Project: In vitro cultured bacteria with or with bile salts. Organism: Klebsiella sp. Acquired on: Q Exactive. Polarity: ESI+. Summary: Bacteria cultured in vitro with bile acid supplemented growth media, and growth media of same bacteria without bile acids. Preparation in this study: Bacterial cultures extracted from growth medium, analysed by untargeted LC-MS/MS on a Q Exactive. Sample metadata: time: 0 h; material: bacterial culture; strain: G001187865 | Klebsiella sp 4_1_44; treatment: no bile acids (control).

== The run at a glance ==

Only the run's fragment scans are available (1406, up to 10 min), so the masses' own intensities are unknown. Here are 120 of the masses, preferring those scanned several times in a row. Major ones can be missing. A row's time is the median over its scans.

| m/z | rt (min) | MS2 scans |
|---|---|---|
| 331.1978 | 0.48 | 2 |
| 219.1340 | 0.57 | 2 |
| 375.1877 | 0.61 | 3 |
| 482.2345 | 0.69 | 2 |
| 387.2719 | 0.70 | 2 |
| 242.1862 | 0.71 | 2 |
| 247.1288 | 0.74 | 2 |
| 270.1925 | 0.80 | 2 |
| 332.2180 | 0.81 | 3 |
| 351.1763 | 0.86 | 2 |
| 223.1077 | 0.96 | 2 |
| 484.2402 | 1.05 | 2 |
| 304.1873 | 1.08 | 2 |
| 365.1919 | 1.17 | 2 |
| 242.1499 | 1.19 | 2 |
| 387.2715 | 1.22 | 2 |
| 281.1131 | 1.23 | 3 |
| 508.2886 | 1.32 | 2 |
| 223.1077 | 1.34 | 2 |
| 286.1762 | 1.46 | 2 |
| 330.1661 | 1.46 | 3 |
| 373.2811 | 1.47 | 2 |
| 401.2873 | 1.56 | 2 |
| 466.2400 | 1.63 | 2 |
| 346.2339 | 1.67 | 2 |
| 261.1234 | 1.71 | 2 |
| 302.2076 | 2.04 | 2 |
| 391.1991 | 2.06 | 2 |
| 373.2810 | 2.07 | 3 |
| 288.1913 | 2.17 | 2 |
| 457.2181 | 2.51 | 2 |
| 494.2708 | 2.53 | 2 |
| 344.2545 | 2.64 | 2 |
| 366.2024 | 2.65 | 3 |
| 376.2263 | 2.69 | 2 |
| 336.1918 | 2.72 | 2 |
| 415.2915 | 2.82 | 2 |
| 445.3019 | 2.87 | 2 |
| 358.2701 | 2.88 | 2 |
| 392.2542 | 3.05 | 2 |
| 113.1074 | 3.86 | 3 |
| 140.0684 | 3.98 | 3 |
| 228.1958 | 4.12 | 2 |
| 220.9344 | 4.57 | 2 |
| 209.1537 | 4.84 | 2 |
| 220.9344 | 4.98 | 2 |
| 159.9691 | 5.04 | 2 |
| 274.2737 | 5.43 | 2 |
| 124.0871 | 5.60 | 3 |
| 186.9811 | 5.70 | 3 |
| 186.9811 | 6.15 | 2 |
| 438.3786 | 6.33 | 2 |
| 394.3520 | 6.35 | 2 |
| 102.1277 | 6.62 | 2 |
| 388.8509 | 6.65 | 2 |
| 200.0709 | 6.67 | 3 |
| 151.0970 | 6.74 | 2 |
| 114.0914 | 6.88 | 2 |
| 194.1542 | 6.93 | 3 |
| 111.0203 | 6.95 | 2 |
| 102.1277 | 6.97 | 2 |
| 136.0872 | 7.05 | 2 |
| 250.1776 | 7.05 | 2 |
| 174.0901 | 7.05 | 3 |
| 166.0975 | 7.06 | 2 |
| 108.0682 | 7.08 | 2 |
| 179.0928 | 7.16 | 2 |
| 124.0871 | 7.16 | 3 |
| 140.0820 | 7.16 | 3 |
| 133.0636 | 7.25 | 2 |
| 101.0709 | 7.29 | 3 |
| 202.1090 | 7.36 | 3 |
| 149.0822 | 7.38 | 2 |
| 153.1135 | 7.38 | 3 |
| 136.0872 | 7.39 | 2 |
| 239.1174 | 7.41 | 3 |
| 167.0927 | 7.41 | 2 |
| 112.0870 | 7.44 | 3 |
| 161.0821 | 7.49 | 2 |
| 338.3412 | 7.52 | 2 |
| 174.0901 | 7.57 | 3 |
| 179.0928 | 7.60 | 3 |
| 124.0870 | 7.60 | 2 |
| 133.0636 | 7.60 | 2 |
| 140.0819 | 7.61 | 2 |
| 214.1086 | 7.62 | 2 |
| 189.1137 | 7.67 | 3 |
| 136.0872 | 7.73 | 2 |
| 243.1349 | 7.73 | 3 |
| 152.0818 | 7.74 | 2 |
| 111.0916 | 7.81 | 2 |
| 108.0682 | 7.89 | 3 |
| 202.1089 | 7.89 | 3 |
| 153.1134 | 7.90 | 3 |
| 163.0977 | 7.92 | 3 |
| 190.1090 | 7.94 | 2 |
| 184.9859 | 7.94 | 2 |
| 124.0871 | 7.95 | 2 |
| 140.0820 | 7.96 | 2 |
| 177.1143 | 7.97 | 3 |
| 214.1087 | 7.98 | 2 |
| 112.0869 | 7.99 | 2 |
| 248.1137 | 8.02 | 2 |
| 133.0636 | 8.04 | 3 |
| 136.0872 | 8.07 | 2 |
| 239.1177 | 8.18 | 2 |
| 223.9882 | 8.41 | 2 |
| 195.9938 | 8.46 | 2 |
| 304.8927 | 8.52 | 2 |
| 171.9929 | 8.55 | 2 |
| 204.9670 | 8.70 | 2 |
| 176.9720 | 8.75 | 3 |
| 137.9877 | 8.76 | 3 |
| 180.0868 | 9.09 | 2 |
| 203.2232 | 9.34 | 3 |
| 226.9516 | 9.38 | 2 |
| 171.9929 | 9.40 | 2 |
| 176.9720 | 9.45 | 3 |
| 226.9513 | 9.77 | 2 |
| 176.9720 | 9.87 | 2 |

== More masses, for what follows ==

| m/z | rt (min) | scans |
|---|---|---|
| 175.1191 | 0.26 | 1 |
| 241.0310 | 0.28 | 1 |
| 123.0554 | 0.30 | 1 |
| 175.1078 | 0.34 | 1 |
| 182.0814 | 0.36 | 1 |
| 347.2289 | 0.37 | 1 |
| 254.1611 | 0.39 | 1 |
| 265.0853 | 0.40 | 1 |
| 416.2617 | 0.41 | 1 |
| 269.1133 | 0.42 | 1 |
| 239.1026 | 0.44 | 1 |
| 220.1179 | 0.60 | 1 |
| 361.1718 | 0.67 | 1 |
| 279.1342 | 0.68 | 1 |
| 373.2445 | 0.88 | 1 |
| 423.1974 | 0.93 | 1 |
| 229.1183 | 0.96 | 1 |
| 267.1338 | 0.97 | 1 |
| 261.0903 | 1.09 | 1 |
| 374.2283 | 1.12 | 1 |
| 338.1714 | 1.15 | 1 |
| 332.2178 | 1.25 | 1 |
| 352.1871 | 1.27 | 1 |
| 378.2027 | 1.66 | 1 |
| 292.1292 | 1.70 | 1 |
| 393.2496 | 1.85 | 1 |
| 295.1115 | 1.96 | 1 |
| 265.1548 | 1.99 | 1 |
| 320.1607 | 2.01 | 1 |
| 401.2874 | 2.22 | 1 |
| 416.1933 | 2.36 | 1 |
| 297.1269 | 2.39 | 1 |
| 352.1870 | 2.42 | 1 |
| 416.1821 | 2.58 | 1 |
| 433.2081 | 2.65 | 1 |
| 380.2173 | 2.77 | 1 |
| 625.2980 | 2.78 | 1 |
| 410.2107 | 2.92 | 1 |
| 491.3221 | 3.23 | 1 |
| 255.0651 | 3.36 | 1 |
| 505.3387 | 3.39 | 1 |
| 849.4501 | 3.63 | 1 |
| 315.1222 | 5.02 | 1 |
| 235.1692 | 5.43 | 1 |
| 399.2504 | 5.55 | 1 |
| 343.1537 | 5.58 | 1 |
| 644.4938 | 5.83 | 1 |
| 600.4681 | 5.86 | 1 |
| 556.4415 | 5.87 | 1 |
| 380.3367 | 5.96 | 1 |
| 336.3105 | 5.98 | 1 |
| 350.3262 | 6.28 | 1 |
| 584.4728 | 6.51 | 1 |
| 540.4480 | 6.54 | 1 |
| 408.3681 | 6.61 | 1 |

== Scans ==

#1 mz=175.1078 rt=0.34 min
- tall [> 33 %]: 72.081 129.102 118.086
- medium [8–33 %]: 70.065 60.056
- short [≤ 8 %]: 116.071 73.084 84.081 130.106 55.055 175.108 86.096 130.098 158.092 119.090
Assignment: Level 2: Gly-Val | C7H14N2O3 | [M+H]+ | C(=O)(CN)NC(C(=O)O)C(C)C.
Peak assignments: 55.055: C4H7+ | 70.065: C4H8N+ | 72.081: C4H10N+ valine immonium | 84.081: C5H10N+ | 86.096: C5H12N+ | 116.071: C5H10NO2+ (piece *NC(C(=O)O)C(C)C) | 118.086: C5H12NO2+ (piece *NC(C(=O)O)C(C)C) | 129.102: C6H13N2O+ | 175.108: C7H15N2O3+ precursor

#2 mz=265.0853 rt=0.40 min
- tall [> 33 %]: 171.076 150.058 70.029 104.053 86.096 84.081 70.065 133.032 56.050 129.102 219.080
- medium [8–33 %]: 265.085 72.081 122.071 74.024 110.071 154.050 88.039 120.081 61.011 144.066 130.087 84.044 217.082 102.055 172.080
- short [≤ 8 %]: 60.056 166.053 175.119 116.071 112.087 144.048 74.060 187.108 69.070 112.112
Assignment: [M+H]+ of C9H16N2O5S, probably CSCCC(NC(=O)CC(N)C(=O)O)C(=O)O. Estimated probability 0.76.
Candidates for C9H16N2O5S [M+H]+, with the chance of each: CSCCC(NC(=O)CC(N)C(=O)O)C(=O)O (0.76) | something else (0.24)
Peak assignments: 56.050: C3H6N+ | 61.011: C2H5S+ | 69.070: C5H9+ | 70.029: C3H4NO+ | 70.065: C4H8N+ | 72.081: C4H10N+ | 74.024: C2H4NO2+ | 74.060: C3H8NO+ | 84.044: C4H6NO+ | 84.081: C5H10N+ | 86.096: C5H12N+ | 88.039: C3H6NO2+ | 102.055: C4H8NO2+ | 104.053: C4H10NS+ | 112.112: C7H14N+ | 116.071: C5H10NO2+ | 120.081: C8H10N+ | 129.102: C6H13N2O+ | 130.087: C6H12NO2+ | 133.032: C5H9O2S+ (piece *C(CCSC)C(=O)O) | 144.048: C6H10NOS+ | 144.066: C6H10NO3+ | 150.058: C5H12NO2S+ (piece *NC(CCSC)C(=O)O) | 154.050: C7H8NO3+ | 166.053: C5H12NO3S+ | 171.076: C7H11N2O3+ | 187.108: C8H15N2O3+ | 217.082: C8H13N2O5+ | 219.080: C8H15N2O3S+ | 265.085: C9H17N2O5S+ precursor

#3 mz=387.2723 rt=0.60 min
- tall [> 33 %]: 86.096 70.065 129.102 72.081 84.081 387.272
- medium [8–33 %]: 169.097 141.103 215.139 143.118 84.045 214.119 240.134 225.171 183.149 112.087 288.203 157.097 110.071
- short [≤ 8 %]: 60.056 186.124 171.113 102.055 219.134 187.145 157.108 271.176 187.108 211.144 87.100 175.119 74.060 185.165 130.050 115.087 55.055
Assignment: Tentatively Ile-Arg-Val, CCC(C)C(N)C(=O)NC(CCCN=C(N)N)C(=O)NC(C(=O)O)C(C)C or a related isomer (C17H34N6O4, [M+H]+). Estimated probability 0.51.
Peak assignments: 55.055: C4H7+ | 70.065: C4H8N+ | 72.081: C4H10N+ | 74.060: C3H8NO+ | 84.045: C4H6NO+ | 84.081: C5H10N+ | 86.096: C5H12N+ | 102.055: C4H8NO2+ | 110.071: C5H8N3+ | 112.087: C5H10N3+ | 115.087: C5H11N2O+ | 129.102: C6H13N2O+ | 130.050: C5H8NO3+ | 141.103: C7H13N2O+ | 143.118: C7H15N2O+ | 157.097: C7H13N2O2+ | 157.108: C6H13N4O+ | 169.097: C8H13N2O2+ | 171.113: C8H15N2O2+ | 175.119: C6H15N4O2+ | 183.149: C10H19N2O+ | 185.165: C10H21N2O+ | 186.124: C8H16N3O2+ | 187.108: C8H15N2O3+ | 187.145: C9H19N2O2+ | 211.144: C11H19N2O2+ | 214.119: C9H16N3O3+ | 215.139: C10H19N2O3+ | 219.134: C9H19N2O4+ | 225.171: C11H21N4O+ | 240.134: C11H18N3O3+ | 288.203: C12H26N5O3+ | 387.272: C17H35N6O4+ precursor

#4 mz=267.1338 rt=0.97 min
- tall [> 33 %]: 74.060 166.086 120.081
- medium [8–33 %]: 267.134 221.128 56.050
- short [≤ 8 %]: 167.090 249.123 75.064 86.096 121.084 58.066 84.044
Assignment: Putatively H-Thr-Phe-OH (C13H18N2O4, [M+H]+): CC(O)C(N)C(=O)NC(Cc1ccccc1)C(=O)O.
Peak assignments: 56.050: C3H6N+ | 58.066: C3H8N+ | 74.060: C3H8NO+ | 84.044: C4H6NO+ | 86.096: C5H12N+ | 120.081: C8H10N+ phenylalanine immonium | 166.086: C9H12NO2+ (piece *NC(Cc1ccccc1)C(=O)O) | 221.128: C12H17N2O2+ | 249.123: C13H17N2O3+ | 267.134: C13H19N2O4+ precursor

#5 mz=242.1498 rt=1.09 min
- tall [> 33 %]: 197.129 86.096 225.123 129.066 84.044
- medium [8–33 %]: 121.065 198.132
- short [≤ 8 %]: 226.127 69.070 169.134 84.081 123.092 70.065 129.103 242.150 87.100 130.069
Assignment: Tentatively CC(C)CC1NC(=O)C(CCC(N)=O)NC1=O or a related isomer (C11H19N3O3, [M+H]+). Estimated probability 0.63. Likely class: Carboxylic acids and derivatives.
Peak assignments: 69.070: C5H9+ | 70.065: C4H8N+ | 84.044: C4H6NO+ | 84.081: C5H10N+ | 86.096: C5H12N+ | 121.065: C8H9O+ | 123.092: C7H11N2+ | 129.066: C5H9N2O2+ | 169.134: C9H17N2O+ | 197.129: C10H17N2O2+ | 225.123: C11H17N2O3+ | 242.150: C11H20N3O3+ precursor

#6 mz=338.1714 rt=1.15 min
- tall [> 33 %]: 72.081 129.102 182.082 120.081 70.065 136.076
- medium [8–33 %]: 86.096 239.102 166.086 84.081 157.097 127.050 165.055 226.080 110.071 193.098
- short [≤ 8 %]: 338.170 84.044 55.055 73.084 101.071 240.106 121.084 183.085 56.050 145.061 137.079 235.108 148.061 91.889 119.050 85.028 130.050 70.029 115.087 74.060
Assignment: Tentatively Val-Gly-Tyr, CC(C)C(N)C(=O)NCC(=O)NC(Cc1ccc(O)cc1)C(=O)O or a related isomer (C16H23N3O5, [M+H]+). Estimated probability 0.52.
Candidates for C16H23N3O5 [M+H]+, with the chance of each: Val-Gly-Tyr, CC(C)C(N)C(=O)NCC(=O)NC(Cc1ccc(O)cc1)C(=O)O (0.34) | Gly-Val-Tyr, CC(C)C(NC(=O)CN)C(=O)NC(Cc1ccc(O)cc1)C(=O)O (0.08) | something else (0.58)
Peak assignments: 55.055: C4H7+ | 56.050: C3H6N+ | 70.065: C4H8N+ | 72.081: C4H10N+ | 84.044: C4H6NO+ | 84.081: C5H10N+ | 86.096: C5H12N+ | 101.071: C4H9N2O+ | 110.071: C5H8N3+ | 120.081: C8H10N+ | 127.050: C5H7N2O2+ | 129.102: C6H13N2O+ | 136.076: C8H10NO+ | 145.061: C5H9N2O3+ | 157.097: C7H13N2O2+ | 165.055: C9H9O3+ | 166.086: C9H12NO2+ | 182.082: C9H12NO3+ | 193.098: C10H13N2O2+ | 235.108: C12H15N2O3+ | 239.102: C11H15N2O4+ | 338.170: C16H24N3O5+ precursor

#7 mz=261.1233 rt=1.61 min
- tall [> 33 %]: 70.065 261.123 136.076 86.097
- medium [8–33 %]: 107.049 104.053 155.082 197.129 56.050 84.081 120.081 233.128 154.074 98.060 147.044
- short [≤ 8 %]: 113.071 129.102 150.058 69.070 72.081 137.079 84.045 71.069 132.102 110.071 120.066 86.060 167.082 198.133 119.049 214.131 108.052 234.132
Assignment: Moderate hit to cyclo(tyrosyl-prolyl), O=C1NC(Cc2ccc(O)cc2)C(=O)N2CCCC12; C14H16N2O3 as [M+H]+. The formula is firmer than the structure.
Peak assignments: 70.065: C4H8N+ | 98.060: C5H8NO+ | 107.049: C7H7O+ | 113.071: C5H9N2O+ | 119.049: C8H7O+ | 136.076: C8H10NO+ | 147.044: C9H7O2+ | 155.082: C7H11N2O2+ | 233.128: C13H17N2O2+ | 261.123: C14H17N2O3+ precursor

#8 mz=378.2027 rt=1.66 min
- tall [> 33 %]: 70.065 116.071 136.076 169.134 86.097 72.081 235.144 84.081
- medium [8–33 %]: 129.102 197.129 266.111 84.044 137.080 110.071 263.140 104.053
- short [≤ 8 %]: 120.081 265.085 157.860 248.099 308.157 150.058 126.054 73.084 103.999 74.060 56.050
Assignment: Tentatively Val-Tyr-Pro, CC(C)C(N)C(=O)NC(Cc1ccc(O)cc1)C(=O)N1CCCC1C(=O)O or a related isomer (C19H27N3O5, [M+H]+). Estimated probability 0.52.
Candidates for C19H27N3O5 [M+H]+, with the chance of each: Val-Tyr-Pro, CC(C)C(N)C(=O)NC(Cc1ccc(O)cc1)C(=O)N1CCCC1C(=O)O (0.25) | Tyr-Val-Pro, CC(C)C(NC(=O)C(N)Cc1ccc(O)cc1)C(=O)N1CCCC1C(=O)O (0.21) | something else (0.54)
Peak assignments: 56.050: C3H6N+ | 70.065: C4H8N+ | 72.081: C4H10N+ | 74.060: C3H8NO+ | 84.044: C4H6NO+ | 84.081: C5H10N+ | 86.097: C5H12N+ | 110.071: C5H8N3+ | 116.071: C5H10NO2+ | 120.081: C8H10N+ | 126.054: C6H8NO2+ | 129.102: C6H13N2O+ | 136.076: C8H10NO+ | 169.134: C9H17N2O+ | 197.129: C10H17N2O2+ | 235.144: C13H19N2O2+ | 263.140: C14H19N2O3+

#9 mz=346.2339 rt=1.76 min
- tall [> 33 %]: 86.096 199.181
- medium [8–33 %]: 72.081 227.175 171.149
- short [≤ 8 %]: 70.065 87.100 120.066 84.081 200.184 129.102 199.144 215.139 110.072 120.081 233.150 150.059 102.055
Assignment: Tentatively Leu-Leu-Thr, CC(C)CC(N)C(=O)NC(CC(C)C)C(=O)NC(C(=O)O)C(C)O or a related isomer (C16H31N3O5, [M+H]+). Estimated probability 0.51.
Peak assignments: 70.065: C4H8N+ | 72.081: C4H10N+ | 84.081: C5H10N+ | 86.096: C5H12N+ | 120.066: C4H10NO3+ | 129.102: C6H13N2O+ | 171.149: C9H19N2O+ | 199.144: C10H19N2O2+ | 199.181: C11H23N2O+ | 227.175: C12H23N2O2+

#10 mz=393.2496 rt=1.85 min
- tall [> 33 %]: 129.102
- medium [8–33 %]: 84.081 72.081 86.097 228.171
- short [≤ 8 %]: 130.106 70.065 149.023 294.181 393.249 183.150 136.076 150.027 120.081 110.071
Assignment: Tentatively Val-Lys-Phe, CC(C)C(N)C(=O)NC(CCCCN)C(=O)NC(Cc1ccccc1)C(=O)O or a related isomer (C20H32N4O4, [M+H]+). Estimated probability 0.61.
Peak assignments: 70.065: C4H8N+ | 72.081: C4H10N+ | 84.081: C5H10N+ | 86.097: C5H12N+ | 129.102: C6H13N2O+ | 149.023: C8H5O3+ | 228.171: C11H22N3O2+ | 294.181: C15H24N3O3+ | 393.249: C20H33N4O4+ precursor

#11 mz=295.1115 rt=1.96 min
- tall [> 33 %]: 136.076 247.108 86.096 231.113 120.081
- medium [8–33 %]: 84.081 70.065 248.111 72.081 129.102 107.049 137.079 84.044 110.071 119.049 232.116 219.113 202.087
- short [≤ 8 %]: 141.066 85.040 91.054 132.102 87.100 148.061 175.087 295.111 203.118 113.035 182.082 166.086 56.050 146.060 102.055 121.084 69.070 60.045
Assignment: Tentatively CSCCC1NC(=O)C(Cc2ccc(O)cc2)NC1=O or a related isomer (C14H18N2O3S, [M+H]+). Estimated probability 0.51.
Peak assignments: 70.065: C4H8N+ | 72.081: C4H10N+ | 84.044: C4H6NO+ | 84.081: C5H10N+ | 85.040: C3H5N2O+ | 86.096: C5H12N+ | 91.054: C7H7+ | 107.049: C7H7O+ | 119.049: C8H7O+ | 120.081: C8H10N+ | 129.102: C6H13N2O+ | 132.102: C6H14NO2+ | 136.076: C8H10NO+ | 141.066: C6H9N2O2+ | 202.087: C12H12NO2+ | 219.113: C12H15N2O2+ | 231.113: C13H15N2O2+ | 247.108: C13H15N2O3+ | 295.111: C14H19N2O3S+ precursor

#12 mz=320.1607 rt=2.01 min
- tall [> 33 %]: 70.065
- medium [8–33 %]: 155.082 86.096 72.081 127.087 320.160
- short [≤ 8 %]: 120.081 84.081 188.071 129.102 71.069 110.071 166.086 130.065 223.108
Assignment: Tentatively Pro-Gly-Phe, O=C(CNC(=O)C1CCCN1)NC(Cc1ccccc1)C(=O)O or a related isomer (C16H21N3O4, [M+H]+). Estimated probability 0.66.
Peak assignments: 70.065: C4H8N+ | 72.081: C4H10N+ | 84.081: C5H10N+ | 86.096: C5H12N+ | 110.071: C5H8N3+ | 120.081: C8H10N+ | 127.087: C6H11N2O+ | 129.102: C6H13N2O+ | 155.082: C7H11N2O2+ | 188.071: C11H10NO2+ | 320.160: C16H22N3O4+ precursor

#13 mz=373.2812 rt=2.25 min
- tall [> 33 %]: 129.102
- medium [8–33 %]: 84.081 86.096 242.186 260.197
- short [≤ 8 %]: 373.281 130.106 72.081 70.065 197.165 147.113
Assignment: Tentatively Lys-Ile-Leu, CCC(C)C(NC(=O)C(N)CCCCN)C(=O)NC(CC(C)C)C(=O)O or a related isomer (C18H36N4O4, [M+H]+). Estimated probability 0.52.
Peak assignments: 72.081: C4H10N+ | 84.081: C5H10N+ | 86.096: C5H12N+ | 129.102: C6H13N2O+ | 242.186: C12H24N3O2+ | 260.197: C12H26N3O3+ | 373.281: C18H37N4O4+ precursor

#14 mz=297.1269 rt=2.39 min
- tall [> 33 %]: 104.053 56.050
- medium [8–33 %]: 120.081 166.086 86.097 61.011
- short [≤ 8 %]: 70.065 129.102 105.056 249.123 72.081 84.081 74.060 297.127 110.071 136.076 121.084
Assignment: H-Met-Phe-OH, C14H20N2O3S, [M+H]+, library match (level 2). SMILES CSCCC(N)C(=O)NC(Cc1ccccc1)C(=O)O.
Peak assignments: 56.050: C3H6N+ | 61.011: C2H5S+ | 70.065: C4H8N+ | 72.081: C4H10N+ | 74.060: C3H8NO+ | 84.081: C5H10N+ | 86.097: C5H12N+ | 104.053: C4H10NS+ (piece *C(N)CCSC) | 120.081: C8H10N+ phenylalanine immonium | 166.086: C9H12NO2+ (piece *NC(Cc1ccccc1)C(=O)O) | 249.123: C13H17N2O3+ | 297.127: C14H21N2O3S+ precursor

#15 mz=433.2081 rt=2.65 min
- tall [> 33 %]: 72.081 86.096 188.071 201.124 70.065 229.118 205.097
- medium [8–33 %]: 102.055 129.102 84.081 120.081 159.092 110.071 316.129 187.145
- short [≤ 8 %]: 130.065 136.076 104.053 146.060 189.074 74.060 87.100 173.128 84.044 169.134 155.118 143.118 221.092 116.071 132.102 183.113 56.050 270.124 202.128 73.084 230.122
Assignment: Tentatively CC(C)C(N)C(=O)NC(CCC(=O)O)C(=O)NC(Cc1c[nH]c2ccccc12)C(=O)O or a related isomer (C21H28N4O6, [M+H]+). Estimated probability 0.52. Likely class: Polypeptides.
Candidates for C21H28N4O6 [M+H]+, with the chance of each: CC(C)C(N)C(=O)NC(CCC(=O)O)C(=O)NC(Cc1c[nH]c2ccccc12)C(=O)O (0.34) | CC(C)C(NC(=O)C(N)CCC(=O)O)C(=O)NC(Cc1c[nH]c2ccccc12)C(=O)O (0.07) | something else (0.59)
Peak assignments: 56.050: C3H6N+ | 70.065: C4H8N+ | 72.081: C4H10N+ | 74.060: C3H8NO+ | 84.044: C4H6NO+ | 84.081: C5H10N+ | 86.096: C5H12N+ | 102.055: C4H8NO2+ | 110.071: C5H8N3+ | 116.071: C5H10NO2+ | 120.081: C8H10N+ | 129.102: C6H13N2O+ | 130.065: C9H8N+ | 132.102: C6H14NO2+ | 136.076: C8H10NO+ | 143.118: C7H15N2O+ | 146.060: C9H8NO+ | 155.118: C8H15N2O+ | 159.092: C10H11N2+ | 169.134: C9H17N2O+ | 173.128: C8H17N2O2+ | 183.113: C9H15N2O2+ | 187.145: C9H19N2O2+ | 188.071: C11H10NO2+ | 201.124: C9H17N2O3+ | 205.097: C11H13N2O2+ | 221.092: C11H13N2O3+ | 229.118: C10H17N2O4+ | 270.124: C15H16N3O2+ | 316.129: C16H18N3O4+

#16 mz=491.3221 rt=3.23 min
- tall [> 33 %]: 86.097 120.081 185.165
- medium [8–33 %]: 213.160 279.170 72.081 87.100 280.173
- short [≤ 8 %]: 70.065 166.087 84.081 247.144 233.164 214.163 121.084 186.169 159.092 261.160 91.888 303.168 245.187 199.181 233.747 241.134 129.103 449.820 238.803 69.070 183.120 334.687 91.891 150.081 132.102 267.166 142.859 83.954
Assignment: Tentatively CC(C)CC(N)C(=O)NC(CC(C)C)C(=O)NC(C(=O)NC(Cc1ccccc1)C(=O)O)C(C)C or a related isomer (C26H42N4O5, [M+H]+). Estimated probability 0.53. Likely class: Polypeptides.
Peak assignments: 70.065: C4H8N+ | 72.081: C4H10N+ | 84.081: C5H10N+ | 86.097: C5H12N+ | 120.081: C8H10N+ | 166.087: C9H12NO2+ | 185.165: C10H21N2O+ | 213.160: C11H21N2O2+ | 233.164: C14H21N2O+ | 247.144: C14H19N2O2+ | 279.170: C15H23N2O3+

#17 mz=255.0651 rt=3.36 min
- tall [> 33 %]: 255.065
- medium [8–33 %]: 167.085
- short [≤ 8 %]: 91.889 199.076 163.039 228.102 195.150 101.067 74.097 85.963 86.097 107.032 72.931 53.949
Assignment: Tentatively Daidzein, O=c1c(-c2ccc(O)cc2)coc2cc(O)ccc12 or a related isomer (C15H10O4, [M+H]+). Estimated probability 0.51.
Candidates for C15H10O4 [M+H]+, with the chance of each: Daidzein, O=c1c(-c2ccc(O)cc2)coc2cc(O)ccc12 (0.16) | Hispidol, O=C1C(=Cc2ccc(O)cc2)Oc2cc(O)ccc21 (0.04) | 3,7-dihydroxyflavone, O=c1c(O)c(-c2ccccc2)oc2cc(O)ccc12 (0.04) | something else (0.76)
Peak assignments: 163.039: C9H7O3+ | 167.085: C13H11+ | 199.076: C13H11O2+ | 255.065: C15H11O4+ precursor

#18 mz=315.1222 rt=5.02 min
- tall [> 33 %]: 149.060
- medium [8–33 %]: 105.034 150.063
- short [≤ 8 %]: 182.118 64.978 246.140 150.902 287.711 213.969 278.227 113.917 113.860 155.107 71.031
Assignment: [M+H]+ of C18H18O5, probably Diethylene glycol dibenzoate, O=C(OCCOCCOC(=O)c1ccccc1)c1ccccc1. A better scan would help confirm this. Estimated probability 0.78.
Candidates for C18H18O5 [M+H]+, with the chance of each: Diethylene glycol dibenzoate, O=C(OCCOCCOC(=O)c1ccccc1)c1ccccc1 (0.78) | something else (0.22)
Peak assignments: 105.034: C7H5O+ benzoyl | 149.060: C9H9O2+ (piece *CCOC(=O)c1ccccc1)

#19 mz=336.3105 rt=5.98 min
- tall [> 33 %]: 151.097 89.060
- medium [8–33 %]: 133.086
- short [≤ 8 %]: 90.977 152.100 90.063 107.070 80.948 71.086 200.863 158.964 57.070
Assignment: Likely Triethylene Glycol Monododecyl Ether, CCCCCCCCCCCCOCCOCCOCCO or a close isomer (C18H38O4, [M+NH4]+). Estimated probability 0.78.
Peak assignments: 151.097: C6H15O4+

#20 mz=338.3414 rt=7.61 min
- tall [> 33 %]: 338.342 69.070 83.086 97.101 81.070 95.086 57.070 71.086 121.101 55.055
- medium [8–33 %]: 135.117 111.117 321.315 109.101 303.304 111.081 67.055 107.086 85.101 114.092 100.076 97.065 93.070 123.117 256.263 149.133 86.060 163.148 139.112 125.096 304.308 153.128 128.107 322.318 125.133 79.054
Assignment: C22H43NO, seen as [M+H]+: FA 22:1 amide.
Peak assignments: 55.055: C4H7+ | 57.070: C4H9+ | 67.055: C5H7+ | 69.070: C5H9+ | 71.086: C5H11+ | 79.054: C6H7+ | 81.070: C6H9+ | 83.086: C6H11+ | 85.101: C6H13+ | 86.060: C4H8NO+ | 93.070: C7H9+ | 95.086: C7H11+ | 97.065: C6H9O+ | 97.101: C7H13+ | 100.076: C5H10NO+ | 107.086: C8H11+ | 109.101: C8H13+ | 111.081: C7H11O+ | 111.117: C8H15+ | 114.092: C6H12NO+ | 121.101: C9H13+ | 123.117: C9H15+ | 125.096: C8H13O+ | 125.133: C9H17+ | 128.107: C7H14NO+ | 135.117: C10H15+ | 139.112: C9H15O+ | 149.133: C11H17+ | 163.148: C12H19+ | 303.304: C22H39+ | 321.315: C22H41O+ | 338.342: C22H44NO+ precursor

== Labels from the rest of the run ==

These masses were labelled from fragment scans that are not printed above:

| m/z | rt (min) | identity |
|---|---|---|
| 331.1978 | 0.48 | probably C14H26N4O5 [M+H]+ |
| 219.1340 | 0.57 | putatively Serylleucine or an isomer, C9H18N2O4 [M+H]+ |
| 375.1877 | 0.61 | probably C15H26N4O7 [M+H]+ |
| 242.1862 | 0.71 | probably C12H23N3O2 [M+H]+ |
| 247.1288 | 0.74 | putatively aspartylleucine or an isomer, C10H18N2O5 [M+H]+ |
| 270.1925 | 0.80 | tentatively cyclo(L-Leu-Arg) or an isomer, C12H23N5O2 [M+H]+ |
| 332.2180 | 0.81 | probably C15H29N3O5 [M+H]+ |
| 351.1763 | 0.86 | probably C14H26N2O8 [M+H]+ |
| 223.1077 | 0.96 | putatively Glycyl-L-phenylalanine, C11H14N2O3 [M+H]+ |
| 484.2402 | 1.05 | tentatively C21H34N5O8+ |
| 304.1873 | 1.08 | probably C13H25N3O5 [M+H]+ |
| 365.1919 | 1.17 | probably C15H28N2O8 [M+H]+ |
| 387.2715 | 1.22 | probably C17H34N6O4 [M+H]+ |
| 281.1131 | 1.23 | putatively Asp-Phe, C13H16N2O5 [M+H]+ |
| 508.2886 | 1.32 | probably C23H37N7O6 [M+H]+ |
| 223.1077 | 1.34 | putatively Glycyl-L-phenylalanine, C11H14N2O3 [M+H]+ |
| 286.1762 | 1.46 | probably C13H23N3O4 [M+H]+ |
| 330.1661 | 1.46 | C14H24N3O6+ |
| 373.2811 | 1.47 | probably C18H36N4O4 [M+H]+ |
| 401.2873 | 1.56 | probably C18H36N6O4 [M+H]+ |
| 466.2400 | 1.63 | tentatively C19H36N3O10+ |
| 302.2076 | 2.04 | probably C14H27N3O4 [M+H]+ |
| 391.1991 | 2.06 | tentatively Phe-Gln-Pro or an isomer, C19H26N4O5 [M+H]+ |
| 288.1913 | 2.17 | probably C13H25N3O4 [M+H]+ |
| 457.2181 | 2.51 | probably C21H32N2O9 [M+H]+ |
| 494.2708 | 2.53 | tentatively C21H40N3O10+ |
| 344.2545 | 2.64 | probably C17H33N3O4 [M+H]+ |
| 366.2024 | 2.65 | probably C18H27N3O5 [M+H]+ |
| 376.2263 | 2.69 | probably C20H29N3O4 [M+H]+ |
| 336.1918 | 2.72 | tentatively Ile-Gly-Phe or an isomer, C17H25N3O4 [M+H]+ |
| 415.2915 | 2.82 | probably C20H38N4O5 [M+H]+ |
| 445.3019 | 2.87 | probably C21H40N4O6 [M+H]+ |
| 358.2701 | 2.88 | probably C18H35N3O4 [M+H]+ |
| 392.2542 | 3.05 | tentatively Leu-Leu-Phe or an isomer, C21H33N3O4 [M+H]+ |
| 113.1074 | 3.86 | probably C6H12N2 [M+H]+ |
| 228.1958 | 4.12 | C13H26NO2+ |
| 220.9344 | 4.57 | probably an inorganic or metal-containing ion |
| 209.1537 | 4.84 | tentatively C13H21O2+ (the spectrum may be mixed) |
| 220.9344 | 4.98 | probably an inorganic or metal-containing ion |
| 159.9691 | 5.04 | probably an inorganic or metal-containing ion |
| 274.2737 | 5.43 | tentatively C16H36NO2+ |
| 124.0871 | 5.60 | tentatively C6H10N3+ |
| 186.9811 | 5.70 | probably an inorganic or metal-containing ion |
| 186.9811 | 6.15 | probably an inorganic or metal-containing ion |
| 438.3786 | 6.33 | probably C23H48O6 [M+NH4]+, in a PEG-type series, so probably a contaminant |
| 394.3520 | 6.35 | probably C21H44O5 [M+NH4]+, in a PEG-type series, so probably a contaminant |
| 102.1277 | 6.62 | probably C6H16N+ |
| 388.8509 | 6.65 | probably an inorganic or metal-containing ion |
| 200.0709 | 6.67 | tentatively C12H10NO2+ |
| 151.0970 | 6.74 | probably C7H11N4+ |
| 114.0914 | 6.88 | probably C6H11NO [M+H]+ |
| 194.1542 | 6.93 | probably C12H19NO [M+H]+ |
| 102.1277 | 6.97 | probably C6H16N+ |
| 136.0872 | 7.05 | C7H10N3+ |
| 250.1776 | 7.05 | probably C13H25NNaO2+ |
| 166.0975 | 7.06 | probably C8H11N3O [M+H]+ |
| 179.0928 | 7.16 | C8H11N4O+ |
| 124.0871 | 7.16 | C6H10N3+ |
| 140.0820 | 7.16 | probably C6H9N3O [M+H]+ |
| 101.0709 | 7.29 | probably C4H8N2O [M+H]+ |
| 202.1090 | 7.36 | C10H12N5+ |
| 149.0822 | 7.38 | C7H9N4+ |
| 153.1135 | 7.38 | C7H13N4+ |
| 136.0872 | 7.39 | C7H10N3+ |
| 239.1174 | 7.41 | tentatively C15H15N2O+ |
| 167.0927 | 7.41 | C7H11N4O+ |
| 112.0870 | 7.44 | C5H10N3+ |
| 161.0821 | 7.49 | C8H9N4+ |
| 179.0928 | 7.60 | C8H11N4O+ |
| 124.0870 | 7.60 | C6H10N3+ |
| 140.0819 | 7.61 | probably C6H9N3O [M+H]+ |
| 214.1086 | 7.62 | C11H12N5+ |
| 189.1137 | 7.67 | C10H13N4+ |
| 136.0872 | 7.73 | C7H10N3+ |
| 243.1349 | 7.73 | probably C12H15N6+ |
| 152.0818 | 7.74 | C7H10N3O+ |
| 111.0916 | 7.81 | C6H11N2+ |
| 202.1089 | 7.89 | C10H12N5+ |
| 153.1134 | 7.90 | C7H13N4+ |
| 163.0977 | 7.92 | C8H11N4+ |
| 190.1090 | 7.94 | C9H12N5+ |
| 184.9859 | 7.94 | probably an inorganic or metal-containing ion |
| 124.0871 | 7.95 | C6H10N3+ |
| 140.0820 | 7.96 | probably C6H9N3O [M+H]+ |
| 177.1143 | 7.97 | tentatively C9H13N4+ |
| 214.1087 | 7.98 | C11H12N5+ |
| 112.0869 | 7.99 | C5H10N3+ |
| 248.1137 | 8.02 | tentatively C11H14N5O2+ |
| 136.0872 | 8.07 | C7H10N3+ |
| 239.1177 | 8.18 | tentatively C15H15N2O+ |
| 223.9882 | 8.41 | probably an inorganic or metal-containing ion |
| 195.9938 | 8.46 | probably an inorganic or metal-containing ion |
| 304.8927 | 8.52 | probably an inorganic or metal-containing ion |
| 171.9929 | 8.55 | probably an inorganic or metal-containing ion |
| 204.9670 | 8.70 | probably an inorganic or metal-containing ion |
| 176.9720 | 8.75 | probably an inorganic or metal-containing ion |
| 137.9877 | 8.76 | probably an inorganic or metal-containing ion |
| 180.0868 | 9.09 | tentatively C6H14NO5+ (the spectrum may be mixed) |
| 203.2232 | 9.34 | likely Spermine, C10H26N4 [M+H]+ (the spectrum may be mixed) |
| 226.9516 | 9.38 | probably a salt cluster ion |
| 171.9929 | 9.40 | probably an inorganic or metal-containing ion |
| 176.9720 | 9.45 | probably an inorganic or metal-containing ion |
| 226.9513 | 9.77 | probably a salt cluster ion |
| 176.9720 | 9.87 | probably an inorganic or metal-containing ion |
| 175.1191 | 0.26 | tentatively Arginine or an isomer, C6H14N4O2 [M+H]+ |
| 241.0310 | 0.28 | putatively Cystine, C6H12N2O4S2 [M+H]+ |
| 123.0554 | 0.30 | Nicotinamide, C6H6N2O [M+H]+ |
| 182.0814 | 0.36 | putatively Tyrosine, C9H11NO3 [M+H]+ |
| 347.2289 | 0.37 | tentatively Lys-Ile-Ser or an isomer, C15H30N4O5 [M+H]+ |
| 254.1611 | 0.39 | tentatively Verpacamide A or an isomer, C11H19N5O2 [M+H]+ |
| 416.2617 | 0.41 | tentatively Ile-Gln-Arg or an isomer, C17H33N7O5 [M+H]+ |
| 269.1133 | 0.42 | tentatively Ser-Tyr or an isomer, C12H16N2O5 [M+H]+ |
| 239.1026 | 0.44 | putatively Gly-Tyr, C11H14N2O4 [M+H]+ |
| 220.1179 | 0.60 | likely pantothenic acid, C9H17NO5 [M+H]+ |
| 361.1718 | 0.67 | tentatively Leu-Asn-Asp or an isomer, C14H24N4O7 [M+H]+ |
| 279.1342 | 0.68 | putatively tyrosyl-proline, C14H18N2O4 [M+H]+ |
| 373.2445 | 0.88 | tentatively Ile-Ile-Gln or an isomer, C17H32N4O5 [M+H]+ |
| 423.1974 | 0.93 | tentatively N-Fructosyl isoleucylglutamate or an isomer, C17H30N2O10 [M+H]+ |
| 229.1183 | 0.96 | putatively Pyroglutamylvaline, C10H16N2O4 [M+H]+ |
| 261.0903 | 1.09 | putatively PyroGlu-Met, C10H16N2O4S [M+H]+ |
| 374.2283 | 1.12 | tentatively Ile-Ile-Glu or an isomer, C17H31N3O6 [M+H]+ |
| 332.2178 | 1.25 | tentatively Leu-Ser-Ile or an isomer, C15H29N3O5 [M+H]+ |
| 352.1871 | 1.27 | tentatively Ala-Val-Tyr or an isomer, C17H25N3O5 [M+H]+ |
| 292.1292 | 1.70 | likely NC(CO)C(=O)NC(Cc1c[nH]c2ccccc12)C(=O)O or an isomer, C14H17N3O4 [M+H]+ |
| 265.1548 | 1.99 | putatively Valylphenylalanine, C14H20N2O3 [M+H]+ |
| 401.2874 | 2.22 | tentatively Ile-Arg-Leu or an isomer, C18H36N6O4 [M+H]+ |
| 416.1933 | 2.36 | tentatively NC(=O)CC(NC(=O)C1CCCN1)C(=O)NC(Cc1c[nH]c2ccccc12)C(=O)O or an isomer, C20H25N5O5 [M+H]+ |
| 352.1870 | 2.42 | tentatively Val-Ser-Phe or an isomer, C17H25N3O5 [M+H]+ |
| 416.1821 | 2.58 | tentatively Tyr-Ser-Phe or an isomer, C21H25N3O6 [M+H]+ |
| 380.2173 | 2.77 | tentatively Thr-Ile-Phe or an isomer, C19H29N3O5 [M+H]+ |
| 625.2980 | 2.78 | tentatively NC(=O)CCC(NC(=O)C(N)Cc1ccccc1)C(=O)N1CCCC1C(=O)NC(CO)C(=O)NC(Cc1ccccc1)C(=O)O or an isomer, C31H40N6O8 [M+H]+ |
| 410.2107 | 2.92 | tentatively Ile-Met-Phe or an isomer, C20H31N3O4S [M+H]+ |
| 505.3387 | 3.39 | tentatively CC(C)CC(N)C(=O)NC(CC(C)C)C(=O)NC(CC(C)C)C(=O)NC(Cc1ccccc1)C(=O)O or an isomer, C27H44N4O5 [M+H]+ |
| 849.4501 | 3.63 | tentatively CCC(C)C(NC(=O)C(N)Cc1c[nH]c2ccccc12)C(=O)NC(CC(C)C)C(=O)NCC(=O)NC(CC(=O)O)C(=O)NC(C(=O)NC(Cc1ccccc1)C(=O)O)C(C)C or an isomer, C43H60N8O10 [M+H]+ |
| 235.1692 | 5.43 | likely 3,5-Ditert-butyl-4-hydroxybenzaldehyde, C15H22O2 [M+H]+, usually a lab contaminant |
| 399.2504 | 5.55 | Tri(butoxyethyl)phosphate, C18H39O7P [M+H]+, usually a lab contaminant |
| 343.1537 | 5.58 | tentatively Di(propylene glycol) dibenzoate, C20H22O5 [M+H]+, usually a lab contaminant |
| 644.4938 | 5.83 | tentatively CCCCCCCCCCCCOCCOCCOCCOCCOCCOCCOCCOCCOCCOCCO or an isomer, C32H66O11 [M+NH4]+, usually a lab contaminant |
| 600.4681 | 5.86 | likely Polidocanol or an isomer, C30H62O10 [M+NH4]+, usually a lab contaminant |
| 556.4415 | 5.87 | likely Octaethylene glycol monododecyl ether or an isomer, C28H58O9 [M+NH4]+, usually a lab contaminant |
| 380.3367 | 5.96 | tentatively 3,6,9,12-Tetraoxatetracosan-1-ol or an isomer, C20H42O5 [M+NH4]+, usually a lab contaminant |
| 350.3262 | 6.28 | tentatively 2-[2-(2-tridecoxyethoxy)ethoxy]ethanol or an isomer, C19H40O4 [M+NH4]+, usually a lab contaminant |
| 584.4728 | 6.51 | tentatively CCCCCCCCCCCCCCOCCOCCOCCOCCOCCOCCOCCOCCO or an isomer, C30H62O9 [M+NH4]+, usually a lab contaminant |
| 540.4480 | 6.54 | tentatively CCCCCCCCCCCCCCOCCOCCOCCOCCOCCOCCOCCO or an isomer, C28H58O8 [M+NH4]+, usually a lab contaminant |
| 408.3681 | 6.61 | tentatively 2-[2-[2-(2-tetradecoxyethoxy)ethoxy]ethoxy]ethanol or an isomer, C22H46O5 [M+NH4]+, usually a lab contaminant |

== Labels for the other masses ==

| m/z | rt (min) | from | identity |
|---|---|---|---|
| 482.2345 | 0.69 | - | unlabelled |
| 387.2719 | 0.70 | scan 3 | tentatively Ile-Arg-Val or an isomer, C17H34N6O4 [M+H]+ |
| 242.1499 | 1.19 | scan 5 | tentatively CC(C)CC1NC(=O)C(CCC(N)=O)NC1=O or an isomer, C11H19N3O3 [M+H]+ |
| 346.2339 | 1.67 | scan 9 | tentatively Leu-Leu-Thr or an isomer, C16H31N3O5 [M+H]+ |
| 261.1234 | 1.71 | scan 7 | tentatively cyclo(tyrosyl-prolyl) or an isomer, C14H16N2O3 [M+H]+ |
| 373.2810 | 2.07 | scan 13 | tentatively Lys-Ile-Leu or an isomer, C18H36N4O4 [M+H]+ |
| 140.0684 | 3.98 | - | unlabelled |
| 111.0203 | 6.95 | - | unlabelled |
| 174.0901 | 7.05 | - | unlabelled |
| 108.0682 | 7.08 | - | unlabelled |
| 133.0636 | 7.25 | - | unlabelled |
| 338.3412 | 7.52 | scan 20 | putatively FA 22:1 amide, C22H43NO [M+H]+, usually a lab contaminant |
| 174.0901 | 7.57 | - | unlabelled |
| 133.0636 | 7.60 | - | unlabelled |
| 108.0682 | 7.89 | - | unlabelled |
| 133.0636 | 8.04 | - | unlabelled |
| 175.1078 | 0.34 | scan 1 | putatively Gly-Val, C7H14N2O3 [M+H]+ |
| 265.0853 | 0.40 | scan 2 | likely CSCCC(NC(=O)CC(N)C(=O)O)C(=O)O, C9H16N2O5S [M+H]+ |
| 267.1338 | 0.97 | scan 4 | putatively H-Thr-Phe-OH, C13H18N2O4 [M+H]+ |
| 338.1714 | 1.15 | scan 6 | tentatively Val-Gly-Tyr or an isomer, C16H23N3O5 [M+H]+ |
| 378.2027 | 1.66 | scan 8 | tentatively Val-Tyr-Pro or an isomer, C19H27N3O5 [M+H]+ |
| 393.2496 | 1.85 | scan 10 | tentatively Val-Lys-Phe or an isomer, C20H32N4O4 [M+H]+ |
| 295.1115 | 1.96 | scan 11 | tentatively CSCCC1NC(=O)C(Cc2ccc(O)cc2)NC1=O or an isomer, C14H18N2O3S [M+H]+ |
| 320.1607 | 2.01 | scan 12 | tentatively Pro-Gly-Phe or an isomer, C16H21N3O4 [M+H]+ |
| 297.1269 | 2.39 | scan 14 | putatively H-Met-Phe-OH, C14H20N2O3S [M+H]+ |
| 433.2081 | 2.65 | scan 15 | tentatively CC(C)C(N)C(=O)NC(CCC(=O)O)C(=O)NC(Cc1c[nH]c2ccccc12)C(=O)O or an isomer, C21H28N4O6 [M+H]+ |
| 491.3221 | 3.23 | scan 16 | tentatively CC(C)CC(N)C(=O)NC(CC(C)C)C(=O)NC(C(=O)NC(Cc1ccccc1)C(=O)O)C(C)C or an isomer, C26H42N4O5 [M+H]+ |
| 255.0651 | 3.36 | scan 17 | tentatively Daidzein or an isomer, C15H10O4 [M+H]+ |
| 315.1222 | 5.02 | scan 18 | likely Diethylene glycol dibenzoate, C18H18O5 [M+H]+, usually a lab contaminant |
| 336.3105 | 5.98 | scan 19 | likely Triethylene Glycol Monododecyl Ether or an isomer, C18H38O4 [M+NH4]+, usually a lab contaminant |

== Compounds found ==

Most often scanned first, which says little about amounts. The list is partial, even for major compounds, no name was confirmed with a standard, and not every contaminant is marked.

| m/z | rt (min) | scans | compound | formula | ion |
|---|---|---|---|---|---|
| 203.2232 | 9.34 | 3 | likely Spermine (the spectrum may be mixed) | C10H26N4 | [M+H]+ |
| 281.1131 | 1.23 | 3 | putatively Asp-Phe | C13H16N2O5 | [M+H]+ |
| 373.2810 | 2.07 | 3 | tentatively Lys-Ile-Leu or an isomer | C18H36N4O4 | [M+H]+ |
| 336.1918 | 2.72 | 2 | tentatively Ile-Gly-Phe or an isomer | C17H25N3O4 | [M+H]+ |
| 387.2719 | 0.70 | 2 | tentatively Ile-Arg-Val or an isomer | C17H34N6O4 | [M+H]+ |
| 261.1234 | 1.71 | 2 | tentatively cyclo(tyrosyl-prolyl) or an isomer | C14H16N2O3 | [M+H]+ |
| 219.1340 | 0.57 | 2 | putatively Serylleucine or an isomer | C9H18N2O4 | [M+H]+ |
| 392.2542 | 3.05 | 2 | tentatively Leu-Leu-Phe or an isomer | C21H33N3O4 | [M+H]+ |
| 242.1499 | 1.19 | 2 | tentatively CC(C)CC1NC(=O)C(CCC(N)=O)NC1=O or an isomer | C11H19N3O3 | [M+H]+ |
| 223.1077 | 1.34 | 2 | putatively Glycyl-L-phenylalanine | C11H14N2O3 | [M+H]+ |
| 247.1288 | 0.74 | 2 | putatively aspartylleucine or an isomer | C10H18N2O5 | [M+H]+ |
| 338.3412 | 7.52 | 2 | putatively FA 22:1 amide, usually a lab contaminant | C22H43NO | [M+H]+ |
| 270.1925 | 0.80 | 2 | tentatively cyclo(L-Leu-Arg) or an isomer | C12H23N5O2 | [M+H]+ |
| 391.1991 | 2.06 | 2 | tentatively Phe-Gln-Pro or an isomer | C19H26N4O5 | [M+H]+ |
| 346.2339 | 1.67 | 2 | tentatively Leu-Leu-Thr or an isomer | C16H31N3O5 | [M+H]+ |
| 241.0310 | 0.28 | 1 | putatively Cystine | C6H12N2O4S2 | [M+H]+ |
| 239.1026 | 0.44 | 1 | putatively Gly-Tyr | C11H14N2O4 | [M+H]+ |
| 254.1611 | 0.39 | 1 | tentatively Verpacamide A or an isomer | C11H19N5O2 | [M+H]+ |
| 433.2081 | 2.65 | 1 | tentatively CC(C)C(N)C(=O)NC(CCC(=O)O)C(=O)NC(Cc1c[nH]c2ccccc12)C(=O)O or an isomer | C21H28N4O6 | [M+H]+ |
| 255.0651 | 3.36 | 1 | tentatively Daidzein or an isomer | C15H10O4 | [M+H]+ |
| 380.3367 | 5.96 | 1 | tentatively 3,6,9,12-Tetraoxatetracosan-1-ol or an isomer, usually a lab contaminant | C20H42O5 | [M+NH4]+ |
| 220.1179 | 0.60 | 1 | likely pantothenic acid | C9H17NO5 | [M+H]+ |
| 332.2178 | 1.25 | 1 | tentatively Leu-Ser-Ile or an isomer | C15H29N3O5 | [M+H]+ |
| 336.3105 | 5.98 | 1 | likely Triethylene Glycol Monododecyl Ether or an isomer, usually a lab contaminant | C18H38O4 | [M+NH4]+ |
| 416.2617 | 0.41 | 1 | tentatively Ile-Gln-Arg or an isomer | C17H33N7O5 | [M+H]+ |
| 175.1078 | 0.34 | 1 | putatively Gly-Val | C7H14N2O3 | [M+H]+ |
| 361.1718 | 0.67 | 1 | tentatively Leu-Asn-Asp or an isomer | C14H24N4O7 | [M+H]+ |
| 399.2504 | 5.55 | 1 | Tri(butoxyethyl)phosphate, usually a lab contaminant | C18H39O7P | [M+H]+ |
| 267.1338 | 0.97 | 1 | putatively H-Thr-Phe-OH | C13H18N2O4 | [M+H]+ |
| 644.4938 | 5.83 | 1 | tentatively CCCCCCCCCCCCOCCOCCOCCOCCOCCOCCOCCOCCOCCOCCO or an isomer, usually a lab contaminant | C32H66O11 | [M+NH4]+ |
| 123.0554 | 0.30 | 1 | Nicotinamide | C6H6N2O | [M+H]+ |
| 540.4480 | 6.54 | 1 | tentatively CCCCCCCCCCCCCCOCCOCCOCCOCCOCCOCCOCCO or an isomer, usually a lab contaminant | C28H58O8 | [M+NH4]+ |
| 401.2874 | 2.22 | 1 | tentatively Ile-Arg-Leu or an isomer | C18H36N6O4 | [M+H]+ |
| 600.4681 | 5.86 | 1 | likely Polidocanol or an isomer, usually a lab contaminant | C30H62O10 | [M+NH4]+ |
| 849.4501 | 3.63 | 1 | tentatively CCC(C)C(NC(=O)C(N)Cc1c[nH]c2ccccc12)C(=O)NC(CC(C)C)C(=O)NCC(=O)NC(CC(=O)O)C(=O)NC(C(=O)NC(Cc1ccccc1)C(=O)O)C(C)C or an isomer | C43H60N8O10 | [M+H]+ |
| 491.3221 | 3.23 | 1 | tentatively CC(C)CC(N)C(=O)NC(CC(C)C)C(=O)NC(C(=O)NC(Cc1ccccc1)C(=O)O)C(C)C or an isomer | C26H42N4O5 | [M+H]+ |
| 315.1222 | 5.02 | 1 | likely Diethylene glycol dibenzoate, usually a lab contaminant | C18H18O5 | [M+H]+ |
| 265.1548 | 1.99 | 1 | putatively Valylphenylalanine | C14H20N2O3 | [M+H]+ |
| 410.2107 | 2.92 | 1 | tentatively Ile-Met-Phe or an isomer | C20H31N3O4S | [M+H]+ |
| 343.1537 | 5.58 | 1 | tentatively Di(propylene glycol) dibenzoate, usually a lab contaminant | C20H22O5 | [M+H]+ |
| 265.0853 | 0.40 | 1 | likely CSCCC(NC(=O)CC(N)C(=O)O)C(=O)O | C9H16N2O5S | [M+H]+ |
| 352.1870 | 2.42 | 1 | tentatively Val-Ser-Phe or an isomer | C17H25N3O5 | [M+H]+ |
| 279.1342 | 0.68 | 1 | putatively tyrosyl-proline | C14H18N2O4 | [M+H]+ |
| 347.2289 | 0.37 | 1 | tentatively Lys-Ile-Ser or an isomer | C15H30N4O5 | [M+H]+ |
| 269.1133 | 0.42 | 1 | tentatively Ser-Tyr or an isomer | C12H16N2O5 | [M+H]+ |
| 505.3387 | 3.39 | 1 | tentatively CC(C)CC(N)C(=O)NC(CC(C)C)C(=O)NC(CC(C)C)C(=O)NC(Cc1ccccc1)C(=O)O or an isomer | C27H44N4O5 | [M+H]+ |
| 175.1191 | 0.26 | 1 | tentatively Arginine or an isomer | C6H14N4O2 | [M+H]+ |
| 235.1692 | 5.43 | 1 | likely 3,5-Ditert-butyl-4-hydroxybenzaldehyde, usually a lab contaminant | C15H22O2 | [M+H]+ |
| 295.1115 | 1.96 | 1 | tentatively CSCCC1NC(=O)C(Cc2ccc(O)cc2)NC1=O or an isomer | C14H18N2O3S | [M+H]+ |
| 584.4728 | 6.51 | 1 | tentatively CCCCCCCCCCCCCCOCCOCCOCCOCCOCCOCCOCCOCCO or an isomer, usually a lab contaminant | C30H62O9 | [M+NH4]+ |
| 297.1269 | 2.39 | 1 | putatively H-Met-Phe-OH | C14H20N2O3S | [M+H]+ |
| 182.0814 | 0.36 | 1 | putatively Tyrosine | C9H11NO3 | [M+H]+ |
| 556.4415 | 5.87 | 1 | likely Octaethylene glycol monododecyl ether or an isomer, usually a lab contaminant | C28H58O9 | [M+NH4]+ |
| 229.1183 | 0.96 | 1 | putatively Pyroglutamylvaline | C10H16N2O4 | [M+H]+ |
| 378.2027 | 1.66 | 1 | tentatively Val-Tyr-Pro or an isomer | C19H27N3O5 | [M+H]+ |
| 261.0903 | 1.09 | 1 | putatively PyroGlu-Met | C10H16N2O4S | [M+H]+ |
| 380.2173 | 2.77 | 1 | tentatively Thr-Ile-Phe or an isomer | C19H29N3O5 | [M+H]+ |
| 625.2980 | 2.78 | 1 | tentatively NC(=O)CCC(NC(=O)C(N)Cc1ccccc1)C(=O)N1CCCC1C(=O)NC(CO)C(=O)NC(Cc1ccccc1)C(=O)O or an isomer | C31H40N6O8 | [M+H]+ |
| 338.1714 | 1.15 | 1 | tentatively Val-Gly-Tyr or an isomer | C16H23N3O5 | [M+H]+ |
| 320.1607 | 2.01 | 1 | tentatively Pro-Gly-Phe or an isomer | C16H21N3O4 | [M+H]+ |
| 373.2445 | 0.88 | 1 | tentatively Ile-Ile-Gln or an isomer | C17H32N4O5 | [M+H]+ |
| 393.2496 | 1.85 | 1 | tentatively Val-Lys-Phe or an isomer | C20H32N4O4 | [M+H]+ |
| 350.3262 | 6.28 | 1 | tentatively 2-[2-(2-tridecoxyethoxy)ethoxy]ethanol or an isomer, usually a lab contaminant | C19H40O4 | [M+NH4]+ |
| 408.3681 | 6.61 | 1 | tentatively 2-[2-[2-(2-tetradecoxyethoxy)ethoxy]ethoxy]ethanol or an isomer, usually a lab contaminant | C22H46O5 | [M+NH4]+ |
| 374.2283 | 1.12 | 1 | tentatively Ile-Ile-Glu or an isomer | C17H31N3O6 | [M+H]+ |
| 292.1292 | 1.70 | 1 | likely NC(CO)C(=O)NC(Cc1c[nH]c2ccccc12)C(=O)O or an isomer | C14H17N3O4 | [M+H]+ |
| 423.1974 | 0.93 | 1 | tentatively N-Fructosyl isoleucylglutamate or an isomer | C17H30N2O10 | [M+H]+ |
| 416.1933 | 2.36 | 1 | tentatively NC(=O)CC(NC(=O)C1CCCN1)C(=O)NC(Cc1c[nH]c2ccccc12)C(=O)O or an isomer | C20H25N5O5 | [M+H]+ |
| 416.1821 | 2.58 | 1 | tentatively Tyr-Ser-Phe or an isomer | C21H25N3O6 | [M+H]+ |
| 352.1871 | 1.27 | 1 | tentatively Ala-Val-Tyr or an isomer | C17H25N3O5 | [M+H]+ |